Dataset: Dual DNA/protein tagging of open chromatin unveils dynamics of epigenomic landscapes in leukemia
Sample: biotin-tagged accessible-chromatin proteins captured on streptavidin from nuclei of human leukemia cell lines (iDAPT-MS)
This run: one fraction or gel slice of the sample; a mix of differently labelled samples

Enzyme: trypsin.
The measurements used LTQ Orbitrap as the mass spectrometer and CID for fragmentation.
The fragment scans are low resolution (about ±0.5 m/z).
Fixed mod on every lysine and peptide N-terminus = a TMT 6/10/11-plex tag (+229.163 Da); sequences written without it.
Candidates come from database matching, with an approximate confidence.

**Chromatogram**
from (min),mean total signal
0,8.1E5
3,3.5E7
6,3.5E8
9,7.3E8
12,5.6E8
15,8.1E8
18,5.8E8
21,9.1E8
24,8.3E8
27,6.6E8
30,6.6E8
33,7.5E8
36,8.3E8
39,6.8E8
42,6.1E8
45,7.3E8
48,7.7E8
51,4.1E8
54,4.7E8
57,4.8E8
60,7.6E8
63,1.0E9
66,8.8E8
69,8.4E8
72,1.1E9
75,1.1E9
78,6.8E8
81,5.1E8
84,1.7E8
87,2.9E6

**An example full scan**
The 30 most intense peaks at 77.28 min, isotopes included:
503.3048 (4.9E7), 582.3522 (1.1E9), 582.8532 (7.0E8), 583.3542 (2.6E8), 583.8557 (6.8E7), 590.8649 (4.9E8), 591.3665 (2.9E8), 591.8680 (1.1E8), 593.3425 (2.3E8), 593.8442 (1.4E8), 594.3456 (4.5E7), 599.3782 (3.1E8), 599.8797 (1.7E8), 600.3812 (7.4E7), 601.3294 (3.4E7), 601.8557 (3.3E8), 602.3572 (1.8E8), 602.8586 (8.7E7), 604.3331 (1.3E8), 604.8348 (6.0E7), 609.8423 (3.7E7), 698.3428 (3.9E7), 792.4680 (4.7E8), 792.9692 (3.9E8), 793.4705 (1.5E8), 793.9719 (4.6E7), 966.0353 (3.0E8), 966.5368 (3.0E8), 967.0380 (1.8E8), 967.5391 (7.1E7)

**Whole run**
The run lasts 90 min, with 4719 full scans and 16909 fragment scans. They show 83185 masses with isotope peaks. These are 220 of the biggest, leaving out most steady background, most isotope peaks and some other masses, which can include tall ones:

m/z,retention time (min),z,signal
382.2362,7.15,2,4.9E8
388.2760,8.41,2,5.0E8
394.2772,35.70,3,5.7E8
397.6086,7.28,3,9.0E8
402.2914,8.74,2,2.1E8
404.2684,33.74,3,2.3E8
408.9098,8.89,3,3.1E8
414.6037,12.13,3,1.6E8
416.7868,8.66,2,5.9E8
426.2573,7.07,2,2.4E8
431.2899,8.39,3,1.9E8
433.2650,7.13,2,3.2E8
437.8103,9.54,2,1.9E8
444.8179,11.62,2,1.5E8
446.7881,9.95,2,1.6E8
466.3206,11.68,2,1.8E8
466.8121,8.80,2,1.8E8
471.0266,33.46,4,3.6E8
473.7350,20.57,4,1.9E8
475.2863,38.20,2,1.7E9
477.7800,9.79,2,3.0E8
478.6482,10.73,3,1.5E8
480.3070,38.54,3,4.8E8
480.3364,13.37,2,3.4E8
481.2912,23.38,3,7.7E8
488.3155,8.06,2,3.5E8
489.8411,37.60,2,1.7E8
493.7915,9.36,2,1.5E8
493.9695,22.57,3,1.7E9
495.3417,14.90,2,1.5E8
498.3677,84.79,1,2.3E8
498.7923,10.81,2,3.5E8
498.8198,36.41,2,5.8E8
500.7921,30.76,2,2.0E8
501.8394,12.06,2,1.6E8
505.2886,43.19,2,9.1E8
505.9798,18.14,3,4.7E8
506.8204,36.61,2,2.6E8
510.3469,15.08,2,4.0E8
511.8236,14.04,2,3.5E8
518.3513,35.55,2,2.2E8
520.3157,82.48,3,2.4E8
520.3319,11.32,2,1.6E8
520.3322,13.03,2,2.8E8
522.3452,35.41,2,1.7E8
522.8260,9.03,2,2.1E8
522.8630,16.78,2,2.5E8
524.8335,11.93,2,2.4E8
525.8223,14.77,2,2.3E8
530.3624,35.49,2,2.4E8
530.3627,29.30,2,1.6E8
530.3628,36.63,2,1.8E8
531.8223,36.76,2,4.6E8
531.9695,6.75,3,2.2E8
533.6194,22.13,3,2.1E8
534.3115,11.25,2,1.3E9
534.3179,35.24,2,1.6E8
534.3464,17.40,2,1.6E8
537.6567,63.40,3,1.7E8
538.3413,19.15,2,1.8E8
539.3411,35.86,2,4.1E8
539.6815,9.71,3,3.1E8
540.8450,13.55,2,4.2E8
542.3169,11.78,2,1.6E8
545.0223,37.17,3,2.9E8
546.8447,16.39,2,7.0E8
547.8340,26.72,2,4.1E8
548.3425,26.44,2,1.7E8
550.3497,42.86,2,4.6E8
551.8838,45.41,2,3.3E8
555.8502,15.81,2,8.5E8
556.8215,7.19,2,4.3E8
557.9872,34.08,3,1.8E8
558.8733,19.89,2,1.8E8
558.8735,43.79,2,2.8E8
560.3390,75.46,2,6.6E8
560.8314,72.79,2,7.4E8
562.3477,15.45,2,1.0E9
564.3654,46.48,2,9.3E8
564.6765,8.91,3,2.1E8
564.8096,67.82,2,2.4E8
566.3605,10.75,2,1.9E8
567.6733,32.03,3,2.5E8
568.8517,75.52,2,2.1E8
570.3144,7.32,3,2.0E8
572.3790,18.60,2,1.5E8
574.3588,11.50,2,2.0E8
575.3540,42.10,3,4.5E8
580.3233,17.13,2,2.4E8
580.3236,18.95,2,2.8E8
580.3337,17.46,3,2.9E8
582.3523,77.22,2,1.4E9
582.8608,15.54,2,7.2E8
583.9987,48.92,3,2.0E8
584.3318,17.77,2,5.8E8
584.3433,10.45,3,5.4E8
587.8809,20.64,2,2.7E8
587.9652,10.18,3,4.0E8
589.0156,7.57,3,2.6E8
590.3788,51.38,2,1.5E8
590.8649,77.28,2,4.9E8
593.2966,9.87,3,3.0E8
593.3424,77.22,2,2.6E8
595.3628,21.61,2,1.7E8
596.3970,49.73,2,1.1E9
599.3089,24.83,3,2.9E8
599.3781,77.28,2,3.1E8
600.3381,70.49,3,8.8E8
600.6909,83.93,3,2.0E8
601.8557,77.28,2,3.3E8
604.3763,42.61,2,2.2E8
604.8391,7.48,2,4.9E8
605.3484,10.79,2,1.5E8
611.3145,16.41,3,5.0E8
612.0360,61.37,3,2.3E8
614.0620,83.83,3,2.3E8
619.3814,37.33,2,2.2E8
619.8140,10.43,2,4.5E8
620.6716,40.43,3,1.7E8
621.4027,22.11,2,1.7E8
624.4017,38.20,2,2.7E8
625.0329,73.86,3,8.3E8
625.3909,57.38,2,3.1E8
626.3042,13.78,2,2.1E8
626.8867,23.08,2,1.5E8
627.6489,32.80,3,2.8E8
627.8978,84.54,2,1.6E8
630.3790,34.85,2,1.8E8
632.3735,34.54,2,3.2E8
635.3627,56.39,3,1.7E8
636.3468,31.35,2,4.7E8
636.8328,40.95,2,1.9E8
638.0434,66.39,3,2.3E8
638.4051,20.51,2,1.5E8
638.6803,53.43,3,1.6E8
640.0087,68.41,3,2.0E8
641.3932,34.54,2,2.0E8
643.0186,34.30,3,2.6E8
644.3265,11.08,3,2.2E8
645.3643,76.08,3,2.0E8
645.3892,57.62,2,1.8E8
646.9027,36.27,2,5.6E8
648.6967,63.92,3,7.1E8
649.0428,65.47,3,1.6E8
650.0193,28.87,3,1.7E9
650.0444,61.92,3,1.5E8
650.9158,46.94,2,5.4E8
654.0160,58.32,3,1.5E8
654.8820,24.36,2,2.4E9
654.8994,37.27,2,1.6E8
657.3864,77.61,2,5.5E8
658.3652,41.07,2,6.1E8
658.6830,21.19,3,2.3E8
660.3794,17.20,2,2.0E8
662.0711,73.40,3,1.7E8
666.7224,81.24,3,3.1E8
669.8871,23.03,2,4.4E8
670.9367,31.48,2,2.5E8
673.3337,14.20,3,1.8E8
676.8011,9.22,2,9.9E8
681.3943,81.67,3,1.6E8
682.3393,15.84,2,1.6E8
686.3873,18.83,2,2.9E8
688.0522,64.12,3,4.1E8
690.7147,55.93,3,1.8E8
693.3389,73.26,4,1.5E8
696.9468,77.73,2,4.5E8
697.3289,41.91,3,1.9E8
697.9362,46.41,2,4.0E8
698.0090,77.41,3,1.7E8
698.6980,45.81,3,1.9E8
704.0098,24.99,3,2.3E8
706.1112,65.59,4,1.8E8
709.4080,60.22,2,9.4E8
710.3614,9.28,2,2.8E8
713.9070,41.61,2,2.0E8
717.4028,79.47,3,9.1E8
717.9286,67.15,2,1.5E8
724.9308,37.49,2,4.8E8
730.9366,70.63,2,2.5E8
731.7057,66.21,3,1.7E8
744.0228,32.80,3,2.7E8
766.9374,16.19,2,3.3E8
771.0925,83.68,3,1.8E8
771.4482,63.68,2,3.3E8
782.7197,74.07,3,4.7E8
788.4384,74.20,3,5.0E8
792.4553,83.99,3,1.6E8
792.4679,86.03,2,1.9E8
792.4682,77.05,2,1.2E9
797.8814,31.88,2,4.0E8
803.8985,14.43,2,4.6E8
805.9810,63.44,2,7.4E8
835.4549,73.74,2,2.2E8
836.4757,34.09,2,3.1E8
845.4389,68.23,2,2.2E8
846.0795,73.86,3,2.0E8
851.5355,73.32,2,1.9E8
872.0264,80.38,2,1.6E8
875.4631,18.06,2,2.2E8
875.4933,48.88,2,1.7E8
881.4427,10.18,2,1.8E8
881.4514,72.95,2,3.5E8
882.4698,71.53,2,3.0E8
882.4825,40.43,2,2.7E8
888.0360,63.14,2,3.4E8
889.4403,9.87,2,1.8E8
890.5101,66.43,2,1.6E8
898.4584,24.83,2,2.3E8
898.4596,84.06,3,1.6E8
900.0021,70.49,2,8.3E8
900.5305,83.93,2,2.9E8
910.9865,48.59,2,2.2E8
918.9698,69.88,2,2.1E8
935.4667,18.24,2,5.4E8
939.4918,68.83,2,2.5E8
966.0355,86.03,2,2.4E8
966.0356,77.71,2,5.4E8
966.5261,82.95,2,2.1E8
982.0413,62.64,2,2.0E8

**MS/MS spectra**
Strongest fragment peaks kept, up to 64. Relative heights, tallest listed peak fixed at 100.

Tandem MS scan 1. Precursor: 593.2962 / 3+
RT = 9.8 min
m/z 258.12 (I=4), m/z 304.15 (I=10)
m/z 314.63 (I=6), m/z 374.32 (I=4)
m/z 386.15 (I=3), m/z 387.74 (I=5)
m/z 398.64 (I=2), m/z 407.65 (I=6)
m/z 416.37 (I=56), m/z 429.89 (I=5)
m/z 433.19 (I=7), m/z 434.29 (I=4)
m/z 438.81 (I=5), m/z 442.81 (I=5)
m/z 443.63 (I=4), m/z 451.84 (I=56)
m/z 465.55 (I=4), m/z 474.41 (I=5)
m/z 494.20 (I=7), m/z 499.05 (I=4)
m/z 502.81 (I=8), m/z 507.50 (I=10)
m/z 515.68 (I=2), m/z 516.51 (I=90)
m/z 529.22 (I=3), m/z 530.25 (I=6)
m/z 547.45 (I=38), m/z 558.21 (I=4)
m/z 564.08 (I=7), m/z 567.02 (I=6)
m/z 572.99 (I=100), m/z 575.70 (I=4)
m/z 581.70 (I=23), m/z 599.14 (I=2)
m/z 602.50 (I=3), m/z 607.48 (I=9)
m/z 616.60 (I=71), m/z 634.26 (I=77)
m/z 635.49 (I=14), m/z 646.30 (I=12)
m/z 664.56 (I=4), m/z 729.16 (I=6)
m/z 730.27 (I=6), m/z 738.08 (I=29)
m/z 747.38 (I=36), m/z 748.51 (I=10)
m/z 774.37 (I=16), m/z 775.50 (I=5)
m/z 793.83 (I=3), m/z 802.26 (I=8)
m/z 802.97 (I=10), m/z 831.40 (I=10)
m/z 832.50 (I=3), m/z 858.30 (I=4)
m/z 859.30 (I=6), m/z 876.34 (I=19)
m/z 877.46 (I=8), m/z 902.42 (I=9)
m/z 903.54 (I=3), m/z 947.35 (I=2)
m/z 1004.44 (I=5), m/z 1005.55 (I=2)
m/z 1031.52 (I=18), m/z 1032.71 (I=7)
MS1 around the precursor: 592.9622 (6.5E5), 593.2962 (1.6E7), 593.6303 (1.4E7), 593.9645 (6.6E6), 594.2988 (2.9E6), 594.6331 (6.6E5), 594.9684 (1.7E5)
Ion assignments: 304.15 y2; 433.19 y3; 634.26 y5; 747.38 y6; 876.34 y7; 438.81 y7(2+); 947.35 y8; 474.41 y8(2+); 1004.44 y9; 502.81 y9(2+); 646.30 b4; 774.37 b5; 831.40 b6; 902.42 b7; 451.84 b7(2+); 1031.52 b8; 516.51 b8(2+); 572.99 b9(2+); 616.60 b10(2+); 738.08 b12(2+); 802.26 b13(2+); 529.22 y4-H2O; 530.25 y4-NH3; 730.27 y6-NH3; 507.50 b8-H2O(2+); 607.48 b10-H2O(2+); 416.37 b2 or b6(2+); 748.51 y6 iso1; 775.50 b5 iso1; 832.50 b6 iso1; 877.46 y7 iso1; 903.54 b7 iso1; 1005.55 y9 iso1; 1032.71 b8 iso1
Peptide call: SVTEQGAELSNEER
Posterior probability: 0.99
Source protein: 14-3-3 protein zeta/delta (YWHAZ, P63104)

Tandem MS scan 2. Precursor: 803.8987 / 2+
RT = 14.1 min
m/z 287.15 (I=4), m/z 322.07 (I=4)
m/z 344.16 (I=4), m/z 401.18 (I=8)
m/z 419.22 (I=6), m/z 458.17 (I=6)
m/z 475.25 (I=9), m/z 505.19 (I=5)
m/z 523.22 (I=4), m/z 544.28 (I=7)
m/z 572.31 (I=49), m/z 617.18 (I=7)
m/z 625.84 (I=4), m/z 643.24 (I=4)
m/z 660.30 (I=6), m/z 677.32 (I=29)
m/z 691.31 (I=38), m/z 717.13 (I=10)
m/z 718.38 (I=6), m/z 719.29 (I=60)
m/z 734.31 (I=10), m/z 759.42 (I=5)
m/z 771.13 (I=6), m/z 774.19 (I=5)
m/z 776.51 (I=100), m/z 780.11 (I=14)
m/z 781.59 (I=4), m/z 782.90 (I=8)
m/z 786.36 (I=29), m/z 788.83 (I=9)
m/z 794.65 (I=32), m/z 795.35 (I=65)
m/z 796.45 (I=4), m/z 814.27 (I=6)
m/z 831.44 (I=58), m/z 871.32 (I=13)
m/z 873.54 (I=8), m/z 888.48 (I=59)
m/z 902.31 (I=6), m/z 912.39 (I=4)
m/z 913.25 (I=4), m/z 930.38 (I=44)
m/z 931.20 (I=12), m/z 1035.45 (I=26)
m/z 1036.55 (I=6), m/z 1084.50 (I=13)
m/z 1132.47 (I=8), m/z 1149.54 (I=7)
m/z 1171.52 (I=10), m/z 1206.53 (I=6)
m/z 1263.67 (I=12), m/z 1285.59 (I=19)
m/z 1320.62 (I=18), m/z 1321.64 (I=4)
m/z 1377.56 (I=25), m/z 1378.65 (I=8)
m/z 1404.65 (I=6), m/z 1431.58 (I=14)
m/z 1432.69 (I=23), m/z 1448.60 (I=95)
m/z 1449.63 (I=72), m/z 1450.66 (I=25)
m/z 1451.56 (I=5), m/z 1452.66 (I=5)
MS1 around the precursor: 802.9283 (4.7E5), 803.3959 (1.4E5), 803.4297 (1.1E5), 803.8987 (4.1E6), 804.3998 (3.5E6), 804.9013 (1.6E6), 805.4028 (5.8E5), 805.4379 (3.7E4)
Ion assignments: 322.07 y2; 523.22 y4; 677.32 y6; 734.31 y7; 831.44 y8; 888.48 y9; 1035.45 y10; 1149.54 y11; 1206.53 y12; 1263.67 y13; 1320.62 y14; 287.15 b1; 344.16 b2; 401.18 b3; 458.17 b4; 572.31 b5; 719.29 b6; 776.51 b7; 873.54 b8; 930.38 b9; 1084.50 b11; 1171.52 b12; 1285.59 b13; 1432.69 b14; 419.22 y3-NH3; 505.19 y4-H2O; 660.30 y6-NH3; 871.32 y9-NH3; 1132.47 y11-NH3; 759.42 b7-NH3; 912.39 b9-H2O; 544.28 a5; 691.31 a6; 1404.65 a14; 794.65 precursor-H2O(2+); 931.20 b9 iso1; 1036.55 y10 iso1; 1321.64 y14 iso1
Peptide call: GGGGNFGPGPGSNFR
Posterior probability: 0.99
Source protein: Heterogeneous nuclear ribonucleoproteins A2/B1 (HNRNPA2B1, P22626)

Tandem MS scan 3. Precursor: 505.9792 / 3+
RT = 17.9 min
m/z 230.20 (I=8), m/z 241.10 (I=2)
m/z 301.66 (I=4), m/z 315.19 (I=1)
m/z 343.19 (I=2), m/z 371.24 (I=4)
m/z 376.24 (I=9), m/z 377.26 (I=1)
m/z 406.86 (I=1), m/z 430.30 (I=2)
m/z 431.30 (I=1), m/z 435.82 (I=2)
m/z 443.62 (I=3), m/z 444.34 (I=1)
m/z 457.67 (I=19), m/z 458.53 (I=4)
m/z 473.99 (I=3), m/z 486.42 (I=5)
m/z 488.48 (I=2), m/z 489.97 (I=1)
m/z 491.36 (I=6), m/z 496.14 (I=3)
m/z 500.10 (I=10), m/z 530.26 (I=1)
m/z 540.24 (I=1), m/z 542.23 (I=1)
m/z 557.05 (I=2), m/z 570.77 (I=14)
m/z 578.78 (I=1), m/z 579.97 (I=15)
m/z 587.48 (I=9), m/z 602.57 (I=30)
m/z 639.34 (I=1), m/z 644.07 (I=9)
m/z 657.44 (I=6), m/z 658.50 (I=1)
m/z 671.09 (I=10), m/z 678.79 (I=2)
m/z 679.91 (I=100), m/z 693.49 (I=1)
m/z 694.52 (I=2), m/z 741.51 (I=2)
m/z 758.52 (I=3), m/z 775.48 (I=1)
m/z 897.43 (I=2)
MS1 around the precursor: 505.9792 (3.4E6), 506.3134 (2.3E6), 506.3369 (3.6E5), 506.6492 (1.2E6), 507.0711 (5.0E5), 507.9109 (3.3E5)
Ion assignments: 376.24 y1; 602.57 y3; 301.66 y3(2+); 473.99 y6(2+); 587.48 y8(2+); 657.44 b4; 570.77 b8(2+); 488.48 y2-NH3; 500.10 precursor-H2O(3+); 377.26 y1 iso1; 658.50 b4 iso1
Peptide call: LNLSTRPEK
Posterior probability: 0.99
Source protein: Threonine--tRNA ligase 1, cytoplasmic (TARS1, P26639)

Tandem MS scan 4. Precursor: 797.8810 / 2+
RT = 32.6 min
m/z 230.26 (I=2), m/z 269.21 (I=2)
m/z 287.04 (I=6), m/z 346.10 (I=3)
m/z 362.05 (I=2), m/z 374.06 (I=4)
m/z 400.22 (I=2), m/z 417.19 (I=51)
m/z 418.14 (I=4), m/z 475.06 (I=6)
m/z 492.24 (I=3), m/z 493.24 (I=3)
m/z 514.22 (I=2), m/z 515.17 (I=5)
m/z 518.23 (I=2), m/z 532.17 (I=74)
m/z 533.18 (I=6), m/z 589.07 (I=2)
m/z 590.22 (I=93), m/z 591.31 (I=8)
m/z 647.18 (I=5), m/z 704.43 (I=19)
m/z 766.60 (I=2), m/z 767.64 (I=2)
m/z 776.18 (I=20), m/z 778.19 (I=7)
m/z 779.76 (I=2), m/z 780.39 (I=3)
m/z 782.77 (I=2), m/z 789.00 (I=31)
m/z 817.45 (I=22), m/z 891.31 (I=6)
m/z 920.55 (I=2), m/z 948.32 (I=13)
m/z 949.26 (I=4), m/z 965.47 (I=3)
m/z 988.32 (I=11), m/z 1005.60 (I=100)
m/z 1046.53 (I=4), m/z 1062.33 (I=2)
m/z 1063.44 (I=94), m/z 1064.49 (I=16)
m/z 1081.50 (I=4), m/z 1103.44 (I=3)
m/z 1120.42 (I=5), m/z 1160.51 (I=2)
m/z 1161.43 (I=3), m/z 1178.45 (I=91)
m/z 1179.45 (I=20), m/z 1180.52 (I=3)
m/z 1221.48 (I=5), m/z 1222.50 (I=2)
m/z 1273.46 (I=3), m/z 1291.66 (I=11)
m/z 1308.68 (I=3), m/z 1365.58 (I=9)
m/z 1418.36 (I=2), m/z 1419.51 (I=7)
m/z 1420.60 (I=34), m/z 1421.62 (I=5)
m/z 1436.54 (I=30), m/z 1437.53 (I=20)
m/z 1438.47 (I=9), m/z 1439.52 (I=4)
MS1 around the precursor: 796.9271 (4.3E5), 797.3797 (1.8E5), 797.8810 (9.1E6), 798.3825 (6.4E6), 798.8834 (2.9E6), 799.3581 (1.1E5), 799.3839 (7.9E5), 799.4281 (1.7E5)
Ion assignments: 417.19 y3; 532.17 y4; 647.18 y5; 778.19 y6; 891.31 y7; 1005.60 y8; 1120.42 y9; 1221.48 y10; 1308.68 y11; 374.06 b2; 475.06 b3; 590.22 b4; 704.43 b5; 817.45 b6; 948.32 b7; 1063.44 b8; 1178.45 b9; 1291.66 b10; 1420.60 b11; 400.22 y3-NH3; 514.22 y4-H2O; 515.17 y4-NH3; 988.32 y8-NH3; 1103.44 y9-NH3; 1046.53 b8-NH3; 1160.51 b9-H2O; 1161.43 b9-NH3; 1273.46 b10-H2O; 346.10 a2; 789.00 precursor-H2O(2+); 418.14 y3 iso1; 533.18 y4 iso1; 591.31 b4 iso1; 949.26 b7 iso1; 1064.49 b8 iso1; 1179.45 b9 iso1; 1222.50 y10 iso1; 1421.62 b11 iso1
Peptide call: GSTDNLMDDIER
Posterior probability: 0.99
Source protein: T-complex protein 1 subunit theta (CCT8, P50990)

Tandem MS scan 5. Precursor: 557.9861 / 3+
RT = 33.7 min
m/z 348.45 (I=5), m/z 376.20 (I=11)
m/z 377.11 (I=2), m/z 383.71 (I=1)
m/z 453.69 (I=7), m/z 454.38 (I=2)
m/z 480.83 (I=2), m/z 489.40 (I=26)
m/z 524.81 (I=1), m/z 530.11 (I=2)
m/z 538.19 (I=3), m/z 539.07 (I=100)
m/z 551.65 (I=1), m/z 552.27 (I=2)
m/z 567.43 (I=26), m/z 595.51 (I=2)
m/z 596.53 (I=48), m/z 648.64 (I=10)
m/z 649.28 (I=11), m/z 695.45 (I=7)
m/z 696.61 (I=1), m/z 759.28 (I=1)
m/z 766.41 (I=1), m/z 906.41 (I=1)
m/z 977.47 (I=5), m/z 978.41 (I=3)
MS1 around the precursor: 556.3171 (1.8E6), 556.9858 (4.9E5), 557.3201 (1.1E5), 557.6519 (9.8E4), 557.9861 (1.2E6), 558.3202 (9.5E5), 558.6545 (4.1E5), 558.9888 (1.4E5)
Ion assignments: 376.20 y1; 596.53 y3; 695.45 y4; 348.45 y4(2+); 766.41 y5; 906.41 b6; 453.69 b6(2+); 977.47 b7; 489.40 b7(2+); 567.43 b9(2+); 649.28 b10(2+); 539.07 b8(2+) or y2; 377.11 y1 iso1; 696.61 y4 iso1; 978.41 b7 iso1
Peptide call: VTQSNFAVGYK
Posterior probability: 0.99
Source protein: Non-selective voltage-gated ion channel VDAC1 (VDAC1, P21796)

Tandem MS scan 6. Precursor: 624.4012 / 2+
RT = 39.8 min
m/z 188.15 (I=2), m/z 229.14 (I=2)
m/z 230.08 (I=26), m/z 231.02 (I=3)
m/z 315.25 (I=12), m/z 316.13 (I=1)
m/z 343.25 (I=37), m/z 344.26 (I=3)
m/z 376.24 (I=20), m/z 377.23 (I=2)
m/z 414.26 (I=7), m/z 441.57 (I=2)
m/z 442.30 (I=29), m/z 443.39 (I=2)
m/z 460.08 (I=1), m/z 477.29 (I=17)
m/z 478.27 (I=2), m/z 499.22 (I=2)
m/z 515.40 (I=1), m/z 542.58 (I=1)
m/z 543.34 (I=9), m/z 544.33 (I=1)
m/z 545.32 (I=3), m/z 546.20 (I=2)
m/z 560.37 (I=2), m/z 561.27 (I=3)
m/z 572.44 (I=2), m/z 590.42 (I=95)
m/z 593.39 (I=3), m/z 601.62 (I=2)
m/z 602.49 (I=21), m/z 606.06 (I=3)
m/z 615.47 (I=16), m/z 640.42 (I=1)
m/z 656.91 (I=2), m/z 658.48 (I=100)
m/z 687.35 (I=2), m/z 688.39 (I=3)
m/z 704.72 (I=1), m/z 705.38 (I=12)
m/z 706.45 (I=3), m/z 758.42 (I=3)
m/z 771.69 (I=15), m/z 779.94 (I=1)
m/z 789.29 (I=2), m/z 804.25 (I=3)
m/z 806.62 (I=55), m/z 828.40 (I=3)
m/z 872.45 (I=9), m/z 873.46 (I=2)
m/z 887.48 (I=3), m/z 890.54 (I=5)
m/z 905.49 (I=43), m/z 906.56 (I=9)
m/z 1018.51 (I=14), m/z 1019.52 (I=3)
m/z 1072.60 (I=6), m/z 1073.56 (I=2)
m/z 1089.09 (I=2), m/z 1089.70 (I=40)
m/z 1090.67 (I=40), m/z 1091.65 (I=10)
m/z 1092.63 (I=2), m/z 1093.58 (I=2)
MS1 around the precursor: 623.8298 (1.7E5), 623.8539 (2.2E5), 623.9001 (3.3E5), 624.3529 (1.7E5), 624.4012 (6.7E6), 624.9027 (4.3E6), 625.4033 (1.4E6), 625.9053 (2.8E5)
Ion assignments: 376.24 y1; 477.29 y2; 590.42 y3; 705.38 y4; 806.62 y5; 905.49 y6; 343.25 b1; 442.30 b2; 543.34 b3; 658.48 b4; 872.45 b6; 572.44 y3-H2O; 687.35 y4-H2O; 688.39 y4-NH3; 887.48 y6-H2O; 315.25 a1; 414.26 a2; 515.40 a3; 615.47 precursor-H2O(2+); 377.23 y1 iso1; 443.39 b2 iso1; 478.27 y2 iso1; 544.33 b3 iso1; 706.45 y4 iso1; 873.46 b6 iso1; 906.56 y6 iso1
Peptide call: LVTDLTK
Posterior probability: 0.99
Source protein: Albumin (ALB, P02769, Bos taurus), a common contaminant

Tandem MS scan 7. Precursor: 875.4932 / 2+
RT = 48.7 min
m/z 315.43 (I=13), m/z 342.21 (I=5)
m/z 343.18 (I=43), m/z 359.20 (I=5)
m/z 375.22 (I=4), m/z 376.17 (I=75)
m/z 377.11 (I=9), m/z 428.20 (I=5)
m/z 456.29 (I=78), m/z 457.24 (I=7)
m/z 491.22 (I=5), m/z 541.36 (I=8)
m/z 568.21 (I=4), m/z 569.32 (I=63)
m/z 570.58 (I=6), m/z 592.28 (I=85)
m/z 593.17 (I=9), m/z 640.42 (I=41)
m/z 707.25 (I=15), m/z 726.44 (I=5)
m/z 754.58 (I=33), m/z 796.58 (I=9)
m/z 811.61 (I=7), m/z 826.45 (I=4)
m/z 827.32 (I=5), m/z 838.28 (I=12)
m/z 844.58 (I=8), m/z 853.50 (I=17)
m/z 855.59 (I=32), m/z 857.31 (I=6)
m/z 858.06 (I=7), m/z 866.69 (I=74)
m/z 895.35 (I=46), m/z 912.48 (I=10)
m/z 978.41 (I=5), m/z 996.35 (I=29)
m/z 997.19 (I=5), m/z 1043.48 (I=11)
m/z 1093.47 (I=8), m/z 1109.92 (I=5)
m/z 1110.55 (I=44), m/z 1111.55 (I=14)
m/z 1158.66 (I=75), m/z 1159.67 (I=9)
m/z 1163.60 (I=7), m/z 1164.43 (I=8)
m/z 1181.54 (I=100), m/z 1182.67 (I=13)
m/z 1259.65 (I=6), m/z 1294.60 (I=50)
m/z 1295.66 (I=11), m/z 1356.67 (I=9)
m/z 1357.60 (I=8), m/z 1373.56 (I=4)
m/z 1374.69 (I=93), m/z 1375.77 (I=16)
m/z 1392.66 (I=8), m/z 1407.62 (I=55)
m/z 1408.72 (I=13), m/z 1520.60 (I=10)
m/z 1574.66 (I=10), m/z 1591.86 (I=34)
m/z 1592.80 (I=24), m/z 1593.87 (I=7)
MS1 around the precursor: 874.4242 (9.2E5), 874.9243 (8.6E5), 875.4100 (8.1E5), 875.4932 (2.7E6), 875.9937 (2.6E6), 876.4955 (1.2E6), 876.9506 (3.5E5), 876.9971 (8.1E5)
Ion assignments: 376.17 y1; 491.22 y2; 592.28 y3; 707.25 y4; 838.28 y5; 895.35 y6; 996.35 y7; 1110.55 y8; 1181.54 y9; 1294.60 y10; 1407.62 y11; 343.18 b1; 456.29 b2; 569.32 b3; 640.42 b4; 754.58 b5; 855.59 b6; 912.48 b7; 1043.48 b8; 1158.66 b9; 1259.65 b10; 1374.69 b11; 359.20 y1-NH3; 978.41 y7-H2O; 1093.47 y8-NH3; 1163.60 y9-H2O; 1164.43 y9-NH3; 1356.67 b11-H2O; 315.43 a1; 428.20 a2; 541.36 a3; 726.44 a5; 866.69 precursor-H2O(2+); 377.11 y1 iso1; 457.24 b2 iso1; 593.17 y3 iso1; 997.19 y7 iso1; 1111.55 y8 iso1; 1159.67 b9 iso1; 1182.67 y9 iso1; 1295.66 y10 iso1; 1375.77 b11 iso1; 1408.72 y11 iso1
Peptide call: ILIANTGMDTDK
Posterior probability: 0.99
Source protein: T-complex protein 1 subunit beta (CCT2, P78371)

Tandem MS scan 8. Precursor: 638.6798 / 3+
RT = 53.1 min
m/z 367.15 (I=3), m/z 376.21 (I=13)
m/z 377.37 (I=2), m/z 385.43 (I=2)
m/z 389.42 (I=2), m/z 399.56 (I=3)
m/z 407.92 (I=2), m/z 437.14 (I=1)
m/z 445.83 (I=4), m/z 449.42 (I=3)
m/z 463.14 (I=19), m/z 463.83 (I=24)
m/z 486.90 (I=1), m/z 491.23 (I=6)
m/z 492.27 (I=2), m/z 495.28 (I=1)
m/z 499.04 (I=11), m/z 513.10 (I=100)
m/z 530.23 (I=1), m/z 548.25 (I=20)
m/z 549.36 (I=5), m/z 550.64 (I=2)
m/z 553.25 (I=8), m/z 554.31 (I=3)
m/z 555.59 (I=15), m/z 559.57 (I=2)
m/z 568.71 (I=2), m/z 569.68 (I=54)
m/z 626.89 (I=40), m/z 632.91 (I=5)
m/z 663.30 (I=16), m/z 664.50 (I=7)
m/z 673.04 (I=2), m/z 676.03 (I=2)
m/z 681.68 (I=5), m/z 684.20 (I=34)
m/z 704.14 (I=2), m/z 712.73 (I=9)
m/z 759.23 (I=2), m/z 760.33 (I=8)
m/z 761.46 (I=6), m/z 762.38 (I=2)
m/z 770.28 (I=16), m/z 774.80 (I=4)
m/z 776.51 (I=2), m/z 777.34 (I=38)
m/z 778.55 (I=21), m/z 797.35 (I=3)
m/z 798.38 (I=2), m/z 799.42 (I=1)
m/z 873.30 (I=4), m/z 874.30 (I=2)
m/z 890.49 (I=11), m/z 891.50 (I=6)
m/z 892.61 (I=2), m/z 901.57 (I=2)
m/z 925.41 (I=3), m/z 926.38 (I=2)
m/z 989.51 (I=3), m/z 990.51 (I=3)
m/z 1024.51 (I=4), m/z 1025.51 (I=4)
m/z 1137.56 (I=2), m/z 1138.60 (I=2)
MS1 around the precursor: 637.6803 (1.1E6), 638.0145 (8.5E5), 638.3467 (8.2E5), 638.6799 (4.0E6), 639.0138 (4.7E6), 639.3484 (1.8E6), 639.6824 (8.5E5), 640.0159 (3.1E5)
Ion assignments: 376.21 y1; 491.23 y2; 548.25 y3; 663.30 y4; 777.34 y5; 890.49 y6; 445.83 y6(2+); 989.51 y7; 367.15 b1; 553.25 b2; 797.35 b4; 925.41 b5; 463.14 b5(2+); 1024.51 b6; 513.10 b6(2+); 1137.56 b7; 569.68 b7(2+); 684.20 b9(2+); 712.73 b10(2+); 770.28 b11(2+); 760.33 y5-NH3; 377.37 y1 iso1; 492.27 y2 iso1; 549.36 y3 iso1; 554.31 b2 iso1; 664.50 y4 iso1; 798.38 b4 iso1; 891.50 y6 iso1; 926.38 b5 iso1
Peptide call: HWPFQVINDGDK
Posterior probability: 0.99
Source protein: Heat shock 70 kDa protein 1A (HSPA1A, P0DMV8)

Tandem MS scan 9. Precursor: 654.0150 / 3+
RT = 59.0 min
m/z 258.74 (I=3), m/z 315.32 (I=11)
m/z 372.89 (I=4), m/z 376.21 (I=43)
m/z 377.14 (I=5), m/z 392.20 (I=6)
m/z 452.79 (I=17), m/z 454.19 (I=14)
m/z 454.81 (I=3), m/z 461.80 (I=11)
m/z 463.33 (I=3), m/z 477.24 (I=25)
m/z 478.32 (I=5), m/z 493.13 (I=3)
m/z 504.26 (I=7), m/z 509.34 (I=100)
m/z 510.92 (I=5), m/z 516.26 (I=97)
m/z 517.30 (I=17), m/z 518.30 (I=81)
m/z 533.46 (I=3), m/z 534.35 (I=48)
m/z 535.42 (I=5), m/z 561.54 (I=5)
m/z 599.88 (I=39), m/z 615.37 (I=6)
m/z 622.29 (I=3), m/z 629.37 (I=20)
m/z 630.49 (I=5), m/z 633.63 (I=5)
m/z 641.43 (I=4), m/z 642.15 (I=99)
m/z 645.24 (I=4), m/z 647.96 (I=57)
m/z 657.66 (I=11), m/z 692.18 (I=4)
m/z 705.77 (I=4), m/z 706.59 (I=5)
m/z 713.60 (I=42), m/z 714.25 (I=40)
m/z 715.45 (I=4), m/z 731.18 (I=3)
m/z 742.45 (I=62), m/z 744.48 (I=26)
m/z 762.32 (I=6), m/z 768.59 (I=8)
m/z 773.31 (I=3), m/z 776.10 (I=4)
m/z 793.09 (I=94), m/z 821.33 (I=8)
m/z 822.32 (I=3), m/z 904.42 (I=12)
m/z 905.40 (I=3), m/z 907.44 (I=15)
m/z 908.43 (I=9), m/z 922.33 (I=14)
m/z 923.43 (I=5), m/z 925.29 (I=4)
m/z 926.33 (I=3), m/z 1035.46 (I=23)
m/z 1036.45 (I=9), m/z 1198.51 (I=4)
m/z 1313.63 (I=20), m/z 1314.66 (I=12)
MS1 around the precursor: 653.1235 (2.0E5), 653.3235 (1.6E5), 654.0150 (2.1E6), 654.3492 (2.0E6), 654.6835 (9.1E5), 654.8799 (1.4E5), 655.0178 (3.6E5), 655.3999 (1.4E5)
Ion assignments: 376.21 y1; 477.24 y2; 534.35 y3; 762.32 y5; 463.33 y6(2+); 821.33 b5; 922.33 b6; 461.80 b6(2+); 1035.46 b7; 518.30 b7(2+); 1198.51 b8; 599.88 b8(2+); 1313.63 b9; 657.66 b9(2+); 713.60 b10(2+); 742.45 b11(2+); 793.09 b12(2+); 516.26 y3-H2O; 629.37 y4-H2O; 744.48 y5-H2O; 907.44 y6-H2O; 454.19 y6-H2O(2+); 904.42 b6-H2O; 452.79 b6-H2O(2+); 509.34 b7-H2O(2+); 647.96 precursor-H2O(3+); 377.14 y1 iso1; 478.32 y2 iso1; 535.42 y3 iso1; 630.49 y4-H2O iso1; 822.32 b5 iso1; 905.40 b6-H2O iso1; 908.43 y6-H2O iso1; 923.43 b6 iso1; 1036.45 b7 iso1; 1314.66 b9 iso1
Peptide call: TTEMETIYDLGTK
Posterior probability: 0.99
Source protein: RuvB-like 2 (RUVBL2, Q9Y230)

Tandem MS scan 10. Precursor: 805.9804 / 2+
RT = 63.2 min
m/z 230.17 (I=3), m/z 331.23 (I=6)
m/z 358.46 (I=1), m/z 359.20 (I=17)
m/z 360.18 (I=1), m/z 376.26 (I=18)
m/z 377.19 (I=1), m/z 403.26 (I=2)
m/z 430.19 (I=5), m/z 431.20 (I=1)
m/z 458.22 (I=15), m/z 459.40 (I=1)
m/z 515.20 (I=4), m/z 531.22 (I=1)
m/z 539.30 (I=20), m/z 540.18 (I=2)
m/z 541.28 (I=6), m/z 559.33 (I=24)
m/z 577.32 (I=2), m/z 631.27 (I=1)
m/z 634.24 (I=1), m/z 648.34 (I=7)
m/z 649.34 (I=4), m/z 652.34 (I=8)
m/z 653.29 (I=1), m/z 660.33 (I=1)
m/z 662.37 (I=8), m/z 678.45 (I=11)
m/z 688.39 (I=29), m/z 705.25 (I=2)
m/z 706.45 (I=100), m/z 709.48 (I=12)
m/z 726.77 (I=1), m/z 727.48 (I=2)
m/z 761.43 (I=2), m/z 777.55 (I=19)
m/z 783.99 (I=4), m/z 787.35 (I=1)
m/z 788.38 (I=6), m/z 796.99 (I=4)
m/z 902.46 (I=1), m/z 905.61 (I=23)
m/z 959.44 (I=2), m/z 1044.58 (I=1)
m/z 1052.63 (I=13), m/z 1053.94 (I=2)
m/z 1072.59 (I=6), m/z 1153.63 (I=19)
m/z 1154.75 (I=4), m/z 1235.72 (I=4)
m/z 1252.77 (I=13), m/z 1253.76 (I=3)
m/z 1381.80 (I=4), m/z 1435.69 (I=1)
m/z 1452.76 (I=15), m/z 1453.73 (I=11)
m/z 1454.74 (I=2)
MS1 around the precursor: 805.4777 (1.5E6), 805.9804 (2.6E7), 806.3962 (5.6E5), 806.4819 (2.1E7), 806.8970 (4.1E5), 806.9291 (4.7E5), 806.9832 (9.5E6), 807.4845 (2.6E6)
Ion assignments: 376.26 y1; 539.30 y2; 652.34 y3; 709.48 y4; 905.61 y6; 1052.63 y7; 1153.63 y8; 577.32 y8(2+); 1252.77 y9; 359.20 b1; 458.22 b2; 559.33 b3; 706.45 b4; 902.46 b6; 959.44 b7; 1072.59 b8; 541.28 b3-H2O; 688.39 b4-H2O; 331.23 a1; 430.19 a2; 678.45 a4; 777.55 a5; 796.99 precursor-H2O(2+); 360.18 b1 iso1; 377.19 y1 iso1; 459.40 b2 iso1; 540.18 y2 iso1; 653.29 y3 iso1; 1154.75 y8 iso1; 1253.76 y9 iso1
Peptide call: EVTFVPGLYK
Posterior probability: 0.99
Source protein: DNA topoisomerase 2-alpha (TOP2A, P11388) (or a close relative)

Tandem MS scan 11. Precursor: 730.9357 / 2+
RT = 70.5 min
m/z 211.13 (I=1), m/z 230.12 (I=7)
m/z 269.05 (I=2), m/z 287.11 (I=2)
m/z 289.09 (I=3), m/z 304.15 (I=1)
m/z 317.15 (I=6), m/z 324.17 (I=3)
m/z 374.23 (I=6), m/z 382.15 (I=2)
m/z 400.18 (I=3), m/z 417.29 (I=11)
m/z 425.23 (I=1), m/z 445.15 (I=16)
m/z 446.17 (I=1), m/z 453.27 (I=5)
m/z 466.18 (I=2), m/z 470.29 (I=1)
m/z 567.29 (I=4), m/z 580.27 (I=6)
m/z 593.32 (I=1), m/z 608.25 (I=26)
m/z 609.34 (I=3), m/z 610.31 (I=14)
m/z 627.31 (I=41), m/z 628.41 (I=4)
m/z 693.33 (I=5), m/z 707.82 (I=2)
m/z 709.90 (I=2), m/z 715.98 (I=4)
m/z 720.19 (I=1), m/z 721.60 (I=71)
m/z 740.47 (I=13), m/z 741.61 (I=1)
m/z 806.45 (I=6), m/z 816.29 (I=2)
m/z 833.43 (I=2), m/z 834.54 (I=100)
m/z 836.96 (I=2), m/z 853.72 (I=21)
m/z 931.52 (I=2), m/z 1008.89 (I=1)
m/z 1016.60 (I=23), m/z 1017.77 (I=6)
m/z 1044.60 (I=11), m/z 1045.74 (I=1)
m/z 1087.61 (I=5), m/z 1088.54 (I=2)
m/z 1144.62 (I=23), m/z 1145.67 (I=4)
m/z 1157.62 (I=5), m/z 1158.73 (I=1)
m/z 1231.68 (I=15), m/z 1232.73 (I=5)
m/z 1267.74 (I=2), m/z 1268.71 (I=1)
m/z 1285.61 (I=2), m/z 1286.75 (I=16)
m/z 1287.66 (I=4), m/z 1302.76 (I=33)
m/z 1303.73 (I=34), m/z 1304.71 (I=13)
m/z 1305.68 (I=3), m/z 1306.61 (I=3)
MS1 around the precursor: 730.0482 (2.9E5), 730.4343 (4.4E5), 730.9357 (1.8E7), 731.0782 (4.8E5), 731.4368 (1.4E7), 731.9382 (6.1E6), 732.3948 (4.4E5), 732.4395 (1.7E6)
Ion assignments: 304.15 y2; 627.31 y5; 740.47 y6; 853.72 y7; 1016.60 y8; 1087.61 y9; 1144.62 y10; 317.15 b1; 374.23 b2; 445.15 b3; 608.25 b4; 834.54 b6; 931.52 b7; 1044.60 b8; 1157.62 b9; 1286.75 b10; 400.18 y3-NH3; 610.31 y5-NH3; 289.09 a1; 580.27 a4; 693.33 a5; 806.45 a6; 417.29 a3 or y3; 721.60 precursor-H2O(2+); 446.17 b3 iso1; 628.41 y5 iso1; 741.61 y6 iso1; 1017.77 y8 iso1; 1045.74 b8 iso1; 1088.54 y9 iso1; 1145.67 y10 iso1; 1158.73 b9 iso1; 1287.66 b10 iso1
Peptide call: SGAYLIPLLER
Posterior probability: 0.99
Source protein: Probable ATP-dependent RNA helicase DDX6 (DDX6, P26196)

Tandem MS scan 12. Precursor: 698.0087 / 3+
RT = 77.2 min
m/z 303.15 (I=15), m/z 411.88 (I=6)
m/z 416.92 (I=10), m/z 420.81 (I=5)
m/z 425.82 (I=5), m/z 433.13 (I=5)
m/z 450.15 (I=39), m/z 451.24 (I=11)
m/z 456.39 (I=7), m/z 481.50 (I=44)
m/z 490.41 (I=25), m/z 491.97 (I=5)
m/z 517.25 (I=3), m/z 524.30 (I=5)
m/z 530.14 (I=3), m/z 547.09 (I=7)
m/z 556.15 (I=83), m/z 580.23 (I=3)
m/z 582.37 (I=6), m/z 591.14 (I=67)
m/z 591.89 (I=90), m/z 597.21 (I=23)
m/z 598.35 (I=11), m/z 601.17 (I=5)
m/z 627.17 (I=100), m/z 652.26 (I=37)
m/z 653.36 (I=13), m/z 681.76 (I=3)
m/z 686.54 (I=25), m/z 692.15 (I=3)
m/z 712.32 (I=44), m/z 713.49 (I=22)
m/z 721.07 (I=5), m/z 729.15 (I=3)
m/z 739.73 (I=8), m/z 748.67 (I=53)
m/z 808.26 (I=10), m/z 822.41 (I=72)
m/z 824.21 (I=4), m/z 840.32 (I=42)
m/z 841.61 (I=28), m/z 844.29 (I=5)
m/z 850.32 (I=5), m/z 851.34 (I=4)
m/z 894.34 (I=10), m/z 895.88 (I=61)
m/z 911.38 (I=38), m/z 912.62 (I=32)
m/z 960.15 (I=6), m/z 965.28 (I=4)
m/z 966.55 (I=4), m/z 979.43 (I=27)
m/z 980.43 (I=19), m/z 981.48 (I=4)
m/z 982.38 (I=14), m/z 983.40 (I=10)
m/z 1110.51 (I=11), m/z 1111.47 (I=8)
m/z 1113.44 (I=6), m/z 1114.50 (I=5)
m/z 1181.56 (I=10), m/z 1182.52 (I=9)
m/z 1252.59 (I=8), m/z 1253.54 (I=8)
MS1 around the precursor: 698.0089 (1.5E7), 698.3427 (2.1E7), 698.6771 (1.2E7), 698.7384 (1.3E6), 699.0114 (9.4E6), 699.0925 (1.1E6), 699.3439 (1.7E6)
Ion assignments: 303.15 y2; 450.15 y3; 597.21 y4; 712.32 y5; 840.32 y6; 420.81 y6(2+); 911.38 y7; 456.39 y7(2+); 982.38 y8; 1113.44 y9; 524.30 b2; 652.26 b3; 850.32 b5; 979.43 b6; 490.41 b6(2+); 1110.51 b7; 556.15 b7(2+); 1181.56 b8; 591.14 b8(2+); 1252.59 b9; 627.17 b9(2+); 748.67 b11(2+); 895.88 b13(2+); 433.13 y3-NH3; 580.23 y4-NH3; 894.34 y7-NH3; 582.37 b8-H2O(2+); 681.76 b10-H2O(2+); 451.24 y3 iso1; 598.35 y4 iso1; 653.36 b3 iso1; 713.49 y5 iso1; 980.43 b6 iso1; 983.40 y8 iso1; 1111.47 b7 iso1; 1182.52 b8 iso1
Peptide call: FFQPTEMAAQDFFQR
Posterior probability: 0.99
Source protein: AP-2 complex subunit alpha-1 (AP2A1, O95782)

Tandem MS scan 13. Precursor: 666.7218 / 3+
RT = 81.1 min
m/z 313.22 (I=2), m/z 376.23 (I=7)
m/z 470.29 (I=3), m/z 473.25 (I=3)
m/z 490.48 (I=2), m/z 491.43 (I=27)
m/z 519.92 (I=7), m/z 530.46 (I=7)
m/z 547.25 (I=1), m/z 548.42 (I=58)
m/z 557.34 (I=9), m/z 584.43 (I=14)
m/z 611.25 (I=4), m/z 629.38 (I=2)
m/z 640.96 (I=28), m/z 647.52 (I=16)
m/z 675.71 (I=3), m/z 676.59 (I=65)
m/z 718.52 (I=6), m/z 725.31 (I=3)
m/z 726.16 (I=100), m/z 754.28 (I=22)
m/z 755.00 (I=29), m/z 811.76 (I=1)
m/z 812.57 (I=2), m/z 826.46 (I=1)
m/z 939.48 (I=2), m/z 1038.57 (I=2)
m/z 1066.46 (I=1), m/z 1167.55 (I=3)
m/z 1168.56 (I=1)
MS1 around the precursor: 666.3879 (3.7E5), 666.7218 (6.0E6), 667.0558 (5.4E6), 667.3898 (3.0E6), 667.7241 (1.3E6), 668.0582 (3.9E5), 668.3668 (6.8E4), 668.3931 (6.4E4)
Ion assignments: 376.23 y1; 491.43 y2; 548.42 y3; 647.52 y4; 718.52 y5; 557.34 b3; 826.46 b6; 939.48 b7; 470.29 b7(2+); 1038.57 b8; 519.92 b8(2+); 1167.55 b9; 584.43 b9(2+); 640.96 b10(2+); 676.59 b11(2+); 726.16 b12(2+); 754.28 b13(2+); 473.25 y2-H2O; 1168.56 b9 iso1
Peptide call: DIVPGDIVEIAVGDK
Posterior probability: 0.99
Source protein: Sarcoplasmic/endoplasmic reticulum calcium ATPase 2 (ATP2A2, P16615)

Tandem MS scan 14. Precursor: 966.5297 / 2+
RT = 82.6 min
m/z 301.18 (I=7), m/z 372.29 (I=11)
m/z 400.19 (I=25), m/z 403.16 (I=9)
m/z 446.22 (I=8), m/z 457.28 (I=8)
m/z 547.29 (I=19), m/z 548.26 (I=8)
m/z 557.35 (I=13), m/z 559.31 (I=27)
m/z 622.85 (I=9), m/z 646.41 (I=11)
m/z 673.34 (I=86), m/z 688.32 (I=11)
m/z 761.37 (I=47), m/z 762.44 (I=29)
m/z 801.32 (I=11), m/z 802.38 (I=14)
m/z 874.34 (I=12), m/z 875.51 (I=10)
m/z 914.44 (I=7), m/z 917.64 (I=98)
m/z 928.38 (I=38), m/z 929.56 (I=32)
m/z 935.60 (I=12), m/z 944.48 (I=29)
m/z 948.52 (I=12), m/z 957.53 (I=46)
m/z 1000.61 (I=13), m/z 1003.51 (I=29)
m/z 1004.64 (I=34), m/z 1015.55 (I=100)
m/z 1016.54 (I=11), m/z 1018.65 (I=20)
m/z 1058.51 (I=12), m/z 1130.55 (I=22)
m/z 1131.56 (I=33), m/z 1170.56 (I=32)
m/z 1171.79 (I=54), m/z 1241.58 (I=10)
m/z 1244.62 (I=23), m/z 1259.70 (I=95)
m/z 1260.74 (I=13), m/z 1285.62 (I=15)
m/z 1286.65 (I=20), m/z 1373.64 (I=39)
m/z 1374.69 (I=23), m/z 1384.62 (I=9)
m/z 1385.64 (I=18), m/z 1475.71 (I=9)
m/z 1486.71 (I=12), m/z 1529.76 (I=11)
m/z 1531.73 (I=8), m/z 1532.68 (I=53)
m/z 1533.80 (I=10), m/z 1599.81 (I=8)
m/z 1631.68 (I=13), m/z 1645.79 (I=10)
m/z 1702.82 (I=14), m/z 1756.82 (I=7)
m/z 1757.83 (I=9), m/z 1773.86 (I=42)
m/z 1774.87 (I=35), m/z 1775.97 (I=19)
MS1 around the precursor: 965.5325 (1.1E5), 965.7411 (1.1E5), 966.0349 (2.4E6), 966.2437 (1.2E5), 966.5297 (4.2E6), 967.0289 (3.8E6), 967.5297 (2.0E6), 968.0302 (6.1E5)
Ion assignments: 446.22 y4; 559.31 y5; 688.32 y6; 801.32 y7; 914.44 y8; 1015.55 y9; 1130.55 y10; 1259.70 y11; 1374.69 y12; 1475.71 y13; 1532.68 y14; 1645.79 y15; 400.19 b2; 457.28 b3; 673.34 b5; 802.38 b6; 1131.56 b9; 1244.62 b10; 1373.64 b11; 1486.71 b12; 1599.81 b13; 1757.83 b15; 1241.58 y11-H2O; 372.29 a2; 957.53 precursor-H2O(2+); 1016.54 y9 iso1; 1260.74 y11 iso1; 1533.80 y14 iso1
Peptide call: GLGTDEDTLIEILASR
Posterior probability: 0.99
Source protein: Annexin A1 (ANXA1, P04083)

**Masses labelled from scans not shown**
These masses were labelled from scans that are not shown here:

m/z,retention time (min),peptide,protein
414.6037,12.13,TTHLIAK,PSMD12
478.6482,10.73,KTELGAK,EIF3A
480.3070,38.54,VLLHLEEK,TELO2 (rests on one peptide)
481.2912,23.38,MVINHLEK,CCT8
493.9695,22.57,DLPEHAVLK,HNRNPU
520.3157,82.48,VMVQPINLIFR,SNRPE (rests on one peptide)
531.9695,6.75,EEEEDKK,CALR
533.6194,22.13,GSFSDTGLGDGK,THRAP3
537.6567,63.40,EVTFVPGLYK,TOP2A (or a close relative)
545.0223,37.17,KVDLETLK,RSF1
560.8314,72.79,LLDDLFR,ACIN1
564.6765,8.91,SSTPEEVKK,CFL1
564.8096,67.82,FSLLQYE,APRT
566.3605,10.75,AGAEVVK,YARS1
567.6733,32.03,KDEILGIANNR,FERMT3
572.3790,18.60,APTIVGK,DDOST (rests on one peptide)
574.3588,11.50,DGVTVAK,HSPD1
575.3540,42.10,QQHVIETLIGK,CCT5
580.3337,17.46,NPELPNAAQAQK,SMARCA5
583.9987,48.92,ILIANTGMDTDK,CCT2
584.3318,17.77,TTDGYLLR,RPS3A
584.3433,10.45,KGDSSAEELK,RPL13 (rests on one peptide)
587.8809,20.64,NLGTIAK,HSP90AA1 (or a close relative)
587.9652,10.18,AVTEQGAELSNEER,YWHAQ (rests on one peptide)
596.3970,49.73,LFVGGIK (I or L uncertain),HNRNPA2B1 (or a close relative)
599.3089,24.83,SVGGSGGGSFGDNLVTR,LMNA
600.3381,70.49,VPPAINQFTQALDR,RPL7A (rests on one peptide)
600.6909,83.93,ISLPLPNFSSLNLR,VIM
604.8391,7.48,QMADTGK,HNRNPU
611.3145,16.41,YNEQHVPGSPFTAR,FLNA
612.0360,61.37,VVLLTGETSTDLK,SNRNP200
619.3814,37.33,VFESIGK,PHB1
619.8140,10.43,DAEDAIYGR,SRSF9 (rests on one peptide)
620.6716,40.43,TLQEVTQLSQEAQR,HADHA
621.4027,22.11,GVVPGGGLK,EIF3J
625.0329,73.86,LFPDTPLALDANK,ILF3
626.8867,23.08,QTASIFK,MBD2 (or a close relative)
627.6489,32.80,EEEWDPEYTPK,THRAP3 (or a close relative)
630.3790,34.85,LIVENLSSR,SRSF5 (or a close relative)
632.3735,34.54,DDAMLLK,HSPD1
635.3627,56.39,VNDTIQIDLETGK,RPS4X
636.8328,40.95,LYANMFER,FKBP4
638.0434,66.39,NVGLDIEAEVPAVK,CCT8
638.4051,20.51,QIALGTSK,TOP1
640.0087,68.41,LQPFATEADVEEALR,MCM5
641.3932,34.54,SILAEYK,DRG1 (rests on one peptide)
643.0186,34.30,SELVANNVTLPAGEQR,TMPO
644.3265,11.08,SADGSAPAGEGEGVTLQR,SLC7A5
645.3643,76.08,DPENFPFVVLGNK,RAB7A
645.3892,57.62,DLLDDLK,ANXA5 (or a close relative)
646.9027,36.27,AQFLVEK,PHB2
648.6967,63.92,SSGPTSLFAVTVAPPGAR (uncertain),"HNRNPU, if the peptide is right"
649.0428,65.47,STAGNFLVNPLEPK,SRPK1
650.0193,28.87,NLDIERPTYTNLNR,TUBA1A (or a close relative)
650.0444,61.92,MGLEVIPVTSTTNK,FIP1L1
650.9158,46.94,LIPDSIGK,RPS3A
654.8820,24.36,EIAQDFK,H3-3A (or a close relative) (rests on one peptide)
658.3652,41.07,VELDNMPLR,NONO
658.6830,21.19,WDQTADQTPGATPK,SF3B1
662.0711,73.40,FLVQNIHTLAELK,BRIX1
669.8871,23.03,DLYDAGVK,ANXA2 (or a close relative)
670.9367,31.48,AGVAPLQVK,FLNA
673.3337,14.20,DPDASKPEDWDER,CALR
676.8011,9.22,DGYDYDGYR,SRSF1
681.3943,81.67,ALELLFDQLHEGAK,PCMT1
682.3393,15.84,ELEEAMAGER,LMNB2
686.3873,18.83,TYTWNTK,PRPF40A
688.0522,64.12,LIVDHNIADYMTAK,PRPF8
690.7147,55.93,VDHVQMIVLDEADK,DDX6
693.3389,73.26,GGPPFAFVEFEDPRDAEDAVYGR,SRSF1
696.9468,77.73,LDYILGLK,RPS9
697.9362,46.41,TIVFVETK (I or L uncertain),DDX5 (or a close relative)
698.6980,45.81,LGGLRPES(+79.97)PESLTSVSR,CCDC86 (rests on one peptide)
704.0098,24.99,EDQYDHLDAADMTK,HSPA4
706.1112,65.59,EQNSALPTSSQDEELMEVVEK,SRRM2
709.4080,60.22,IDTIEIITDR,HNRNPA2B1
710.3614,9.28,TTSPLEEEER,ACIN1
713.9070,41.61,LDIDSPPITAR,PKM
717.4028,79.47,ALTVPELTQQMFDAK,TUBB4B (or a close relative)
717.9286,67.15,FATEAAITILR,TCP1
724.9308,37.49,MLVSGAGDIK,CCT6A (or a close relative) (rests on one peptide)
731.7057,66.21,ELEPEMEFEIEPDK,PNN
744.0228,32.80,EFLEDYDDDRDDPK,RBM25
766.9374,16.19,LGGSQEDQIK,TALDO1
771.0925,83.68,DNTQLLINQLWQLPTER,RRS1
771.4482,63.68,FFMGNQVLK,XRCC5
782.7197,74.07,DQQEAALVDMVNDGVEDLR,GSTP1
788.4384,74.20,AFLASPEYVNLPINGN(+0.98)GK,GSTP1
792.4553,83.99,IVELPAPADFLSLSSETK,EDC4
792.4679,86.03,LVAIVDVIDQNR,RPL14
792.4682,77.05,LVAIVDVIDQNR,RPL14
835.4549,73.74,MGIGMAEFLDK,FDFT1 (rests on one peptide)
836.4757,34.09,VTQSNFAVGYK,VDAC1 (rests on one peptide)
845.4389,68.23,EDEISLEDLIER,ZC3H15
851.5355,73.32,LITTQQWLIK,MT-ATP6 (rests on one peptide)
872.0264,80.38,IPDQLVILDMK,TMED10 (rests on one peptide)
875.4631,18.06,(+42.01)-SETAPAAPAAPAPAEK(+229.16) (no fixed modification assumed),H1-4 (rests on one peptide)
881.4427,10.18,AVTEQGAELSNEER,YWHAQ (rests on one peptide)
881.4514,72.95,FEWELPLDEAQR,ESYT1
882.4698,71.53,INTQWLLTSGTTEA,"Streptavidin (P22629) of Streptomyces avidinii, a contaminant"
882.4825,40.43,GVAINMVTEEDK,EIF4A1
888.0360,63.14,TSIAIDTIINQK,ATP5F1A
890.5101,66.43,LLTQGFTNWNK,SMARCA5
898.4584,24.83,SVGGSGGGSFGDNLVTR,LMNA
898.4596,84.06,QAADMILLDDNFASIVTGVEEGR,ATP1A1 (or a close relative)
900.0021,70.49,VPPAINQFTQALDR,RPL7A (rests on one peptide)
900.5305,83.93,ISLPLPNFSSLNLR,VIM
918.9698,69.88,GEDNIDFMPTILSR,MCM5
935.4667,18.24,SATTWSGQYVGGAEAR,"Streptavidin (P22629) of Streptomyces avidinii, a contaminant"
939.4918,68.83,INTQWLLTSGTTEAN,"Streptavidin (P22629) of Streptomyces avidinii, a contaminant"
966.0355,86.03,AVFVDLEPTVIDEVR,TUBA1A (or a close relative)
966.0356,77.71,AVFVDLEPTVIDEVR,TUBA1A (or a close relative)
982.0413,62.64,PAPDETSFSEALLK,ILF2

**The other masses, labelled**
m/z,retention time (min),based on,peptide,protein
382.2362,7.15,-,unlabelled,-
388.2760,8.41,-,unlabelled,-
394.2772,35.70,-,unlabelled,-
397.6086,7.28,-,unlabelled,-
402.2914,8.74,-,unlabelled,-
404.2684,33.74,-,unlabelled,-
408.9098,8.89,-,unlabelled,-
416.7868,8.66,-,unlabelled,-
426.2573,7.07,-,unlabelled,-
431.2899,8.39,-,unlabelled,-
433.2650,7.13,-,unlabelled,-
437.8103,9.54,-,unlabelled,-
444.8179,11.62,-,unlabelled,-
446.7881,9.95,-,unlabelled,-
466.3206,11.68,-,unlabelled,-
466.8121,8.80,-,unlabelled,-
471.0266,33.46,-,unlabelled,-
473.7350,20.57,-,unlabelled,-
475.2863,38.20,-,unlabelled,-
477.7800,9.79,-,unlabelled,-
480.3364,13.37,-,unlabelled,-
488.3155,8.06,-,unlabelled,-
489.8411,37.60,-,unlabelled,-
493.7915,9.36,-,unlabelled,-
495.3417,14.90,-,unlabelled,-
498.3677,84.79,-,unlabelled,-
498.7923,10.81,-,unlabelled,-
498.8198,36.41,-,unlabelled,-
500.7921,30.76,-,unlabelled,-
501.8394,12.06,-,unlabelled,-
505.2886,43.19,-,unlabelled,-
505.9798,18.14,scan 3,LNLSTRPEK,TARS1
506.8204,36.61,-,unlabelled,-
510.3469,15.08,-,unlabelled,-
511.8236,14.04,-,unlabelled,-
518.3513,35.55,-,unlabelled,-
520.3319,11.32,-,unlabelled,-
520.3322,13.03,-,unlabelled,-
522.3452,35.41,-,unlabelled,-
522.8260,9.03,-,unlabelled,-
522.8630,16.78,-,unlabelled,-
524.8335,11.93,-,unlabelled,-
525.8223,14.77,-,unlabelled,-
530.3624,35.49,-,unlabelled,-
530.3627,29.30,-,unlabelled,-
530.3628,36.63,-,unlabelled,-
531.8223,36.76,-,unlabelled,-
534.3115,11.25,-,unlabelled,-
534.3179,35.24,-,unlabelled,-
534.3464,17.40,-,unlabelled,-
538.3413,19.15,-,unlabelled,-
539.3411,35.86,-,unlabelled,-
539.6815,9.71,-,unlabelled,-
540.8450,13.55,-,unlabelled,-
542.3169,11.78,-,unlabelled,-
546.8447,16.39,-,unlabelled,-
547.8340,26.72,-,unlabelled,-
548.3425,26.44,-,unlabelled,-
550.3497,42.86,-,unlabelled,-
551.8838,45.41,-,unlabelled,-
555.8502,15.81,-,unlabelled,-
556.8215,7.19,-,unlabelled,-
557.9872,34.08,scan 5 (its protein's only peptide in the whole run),VTQSNFAVGYK,VDAC1 (rests on one peptide)
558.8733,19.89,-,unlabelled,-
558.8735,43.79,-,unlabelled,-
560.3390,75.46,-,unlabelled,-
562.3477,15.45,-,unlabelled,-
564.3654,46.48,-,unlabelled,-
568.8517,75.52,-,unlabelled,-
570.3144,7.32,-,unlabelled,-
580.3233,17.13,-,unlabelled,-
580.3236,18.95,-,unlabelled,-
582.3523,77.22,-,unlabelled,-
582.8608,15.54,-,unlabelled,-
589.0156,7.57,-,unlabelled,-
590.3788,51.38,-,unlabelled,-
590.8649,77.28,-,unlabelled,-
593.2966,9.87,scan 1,SVTEQGAELSNEER,YWHAZ
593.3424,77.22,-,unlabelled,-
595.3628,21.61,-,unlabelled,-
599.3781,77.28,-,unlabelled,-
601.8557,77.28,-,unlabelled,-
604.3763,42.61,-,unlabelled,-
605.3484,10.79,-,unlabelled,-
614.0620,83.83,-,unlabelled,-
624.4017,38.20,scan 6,LVTDLTK,"ALB of Bos taurus, a contaminant"
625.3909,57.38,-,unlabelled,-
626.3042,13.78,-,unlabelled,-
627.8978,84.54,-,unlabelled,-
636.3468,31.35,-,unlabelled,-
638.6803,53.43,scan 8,HWPFQVINDGDK,HSPA1A
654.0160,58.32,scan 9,TTEMETIYDLGTK,RUVBL2
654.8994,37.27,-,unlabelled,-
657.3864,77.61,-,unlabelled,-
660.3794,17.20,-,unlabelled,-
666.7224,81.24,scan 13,DIVPGDIVEIAVGDK,ATP2A2
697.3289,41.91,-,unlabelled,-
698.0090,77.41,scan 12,FFQPTEMAAQDFFQR,AP2A1
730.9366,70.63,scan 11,SGAYLIPLLER,DDX6
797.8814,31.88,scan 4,GSTDNLMDDIER,CCT8
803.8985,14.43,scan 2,GGGGNFGPGPGSNFR,HNRNPA2B1
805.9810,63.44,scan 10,EVTFVPGLYK,TOP2A (or a close relative)
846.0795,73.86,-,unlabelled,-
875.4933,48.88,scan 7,ILIANTGMDTDK,CCT2
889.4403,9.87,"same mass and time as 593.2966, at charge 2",SVTEQGAELSNEER,YWHAZ
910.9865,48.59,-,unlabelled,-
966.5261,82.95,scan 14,GLGTDEDTLIEILASR,ANXA1

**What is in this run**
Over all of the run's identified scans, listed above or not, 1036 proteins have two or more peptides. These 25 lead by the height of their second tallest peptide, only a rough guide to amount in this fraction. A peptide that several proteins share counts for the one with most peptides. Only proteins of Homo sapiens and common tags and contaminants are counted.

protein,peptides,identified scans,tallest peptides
"Heterogeneous nuclear ribonucleoproteins A2/B1 (HNRNPA2B1, P22626)",3,14,1.1E9 9.4E8 4.6E8
"Heterogeneous nuclear ribonucleoprotein U (HNRNPU, Q00839)",6,55,1.7E9 7.1E8 4.9E8
"Tubulin alpha-1A chain (TUBA1A, Q71U36) (or a close relative)",6,19,1.7E9 5.4E8 2.6E7
"Small ribosomal subunit protein eS1 (RPS3A, P61247)",5,8,5.8E8 5.4E8 3.5E6
"Glutathione S-transferase P (GSTP1, P09211)",7,21,5.0E8 4.7E8 3.4E7
"T-complex protein 1 subunit theta (CCT8, P50990)",5,16,7.7E8 4.0E8 2.3E8
"Streptavidin (P22629, Streptomyces avidinii), a common contaminant",6,11,5.4E8 3.0E8 2.5E8
"Apoptotic chromatin condensation inducer in the nucleus (ACIN1, Q9UKV3)",5,10,7.4E8 2.8E8 2.9E7
"Filamin-A (FLNA, P21333)",17,32,5.0E8 2.5E8 1.2E8
"Small ribosomal subunit protein uS4 (RPS9, P46781)",3,11,4.5E8 2.5E8 6.6E6
"Thyroid hormone receptor-associated protein 3 (THRAP3, Q9Y2W1)",7,17,2.8E8 2.1E8 2.0E7
"DNA replication licensing factor MCM5 (MCM5, P33992)",8,16,2.1E8 2.0E8 1.1E8
"60 kDa heat shock protein, mitochondrial (HSPD1, P10809)",8,10,3.2E8 2.0E8 5.6E7
"Pyruvate kinase PKM (PKM, P14618)",5,13,2.0E8 1.9E8 1.2E8
"Probable ATP-dependent RNA helicase DDX6 (DDX6, P26196)",4,8,2.5E8 1.8E8 5.3E7
"Calreticulin (CALR, P27797)",2,2,2.2E8 1.8E8
"Serine/arginine-rich splicing factor 5 (SRSF5, Q13243)",5,16,1.8E8 1.7E8 1.4E8
"Heat shock 70 kDa protein 1A (HSPA1A, P0DMV8)",4,6,5.9E8 1.6E8 8.7E6
"SWI/SNF-related matrix-associated actin-dependent regulator of chromatin subfamily A member 5 (SMARCA5, O60264)",3,5,2.9E8 1.6E8 3.7E6
"Serine/arginine-rich splicing factor 1 (SRSF1, Q07955)",4,8,9.9E8 1.5E8 1.6E7
"Pre-mRNA-processing-splicing factor 8 (PRPF8, Q6P2Q9)",11,13,4.1E8 1.4E8 1.1E8
"T-complex protein 1 subunit epsilon (CCT5, P48643)",6,13,4.5E8 1.4E8 4.2E7
"Serine--tRNA ligase, cytoplasmic (SARS1, P49591)",3,5,6.2E8 1.3E8 2.4E7
"DNA topoisomerase 2-alpha (TOP2A, P11388)",12,17,7.4E8 1.2E8 1.1E8
"Keratin, type II cytoskeletal 1 (KRT1, P04264), a common contaminant",4,6,1.2E8 1.2E8 4.1E7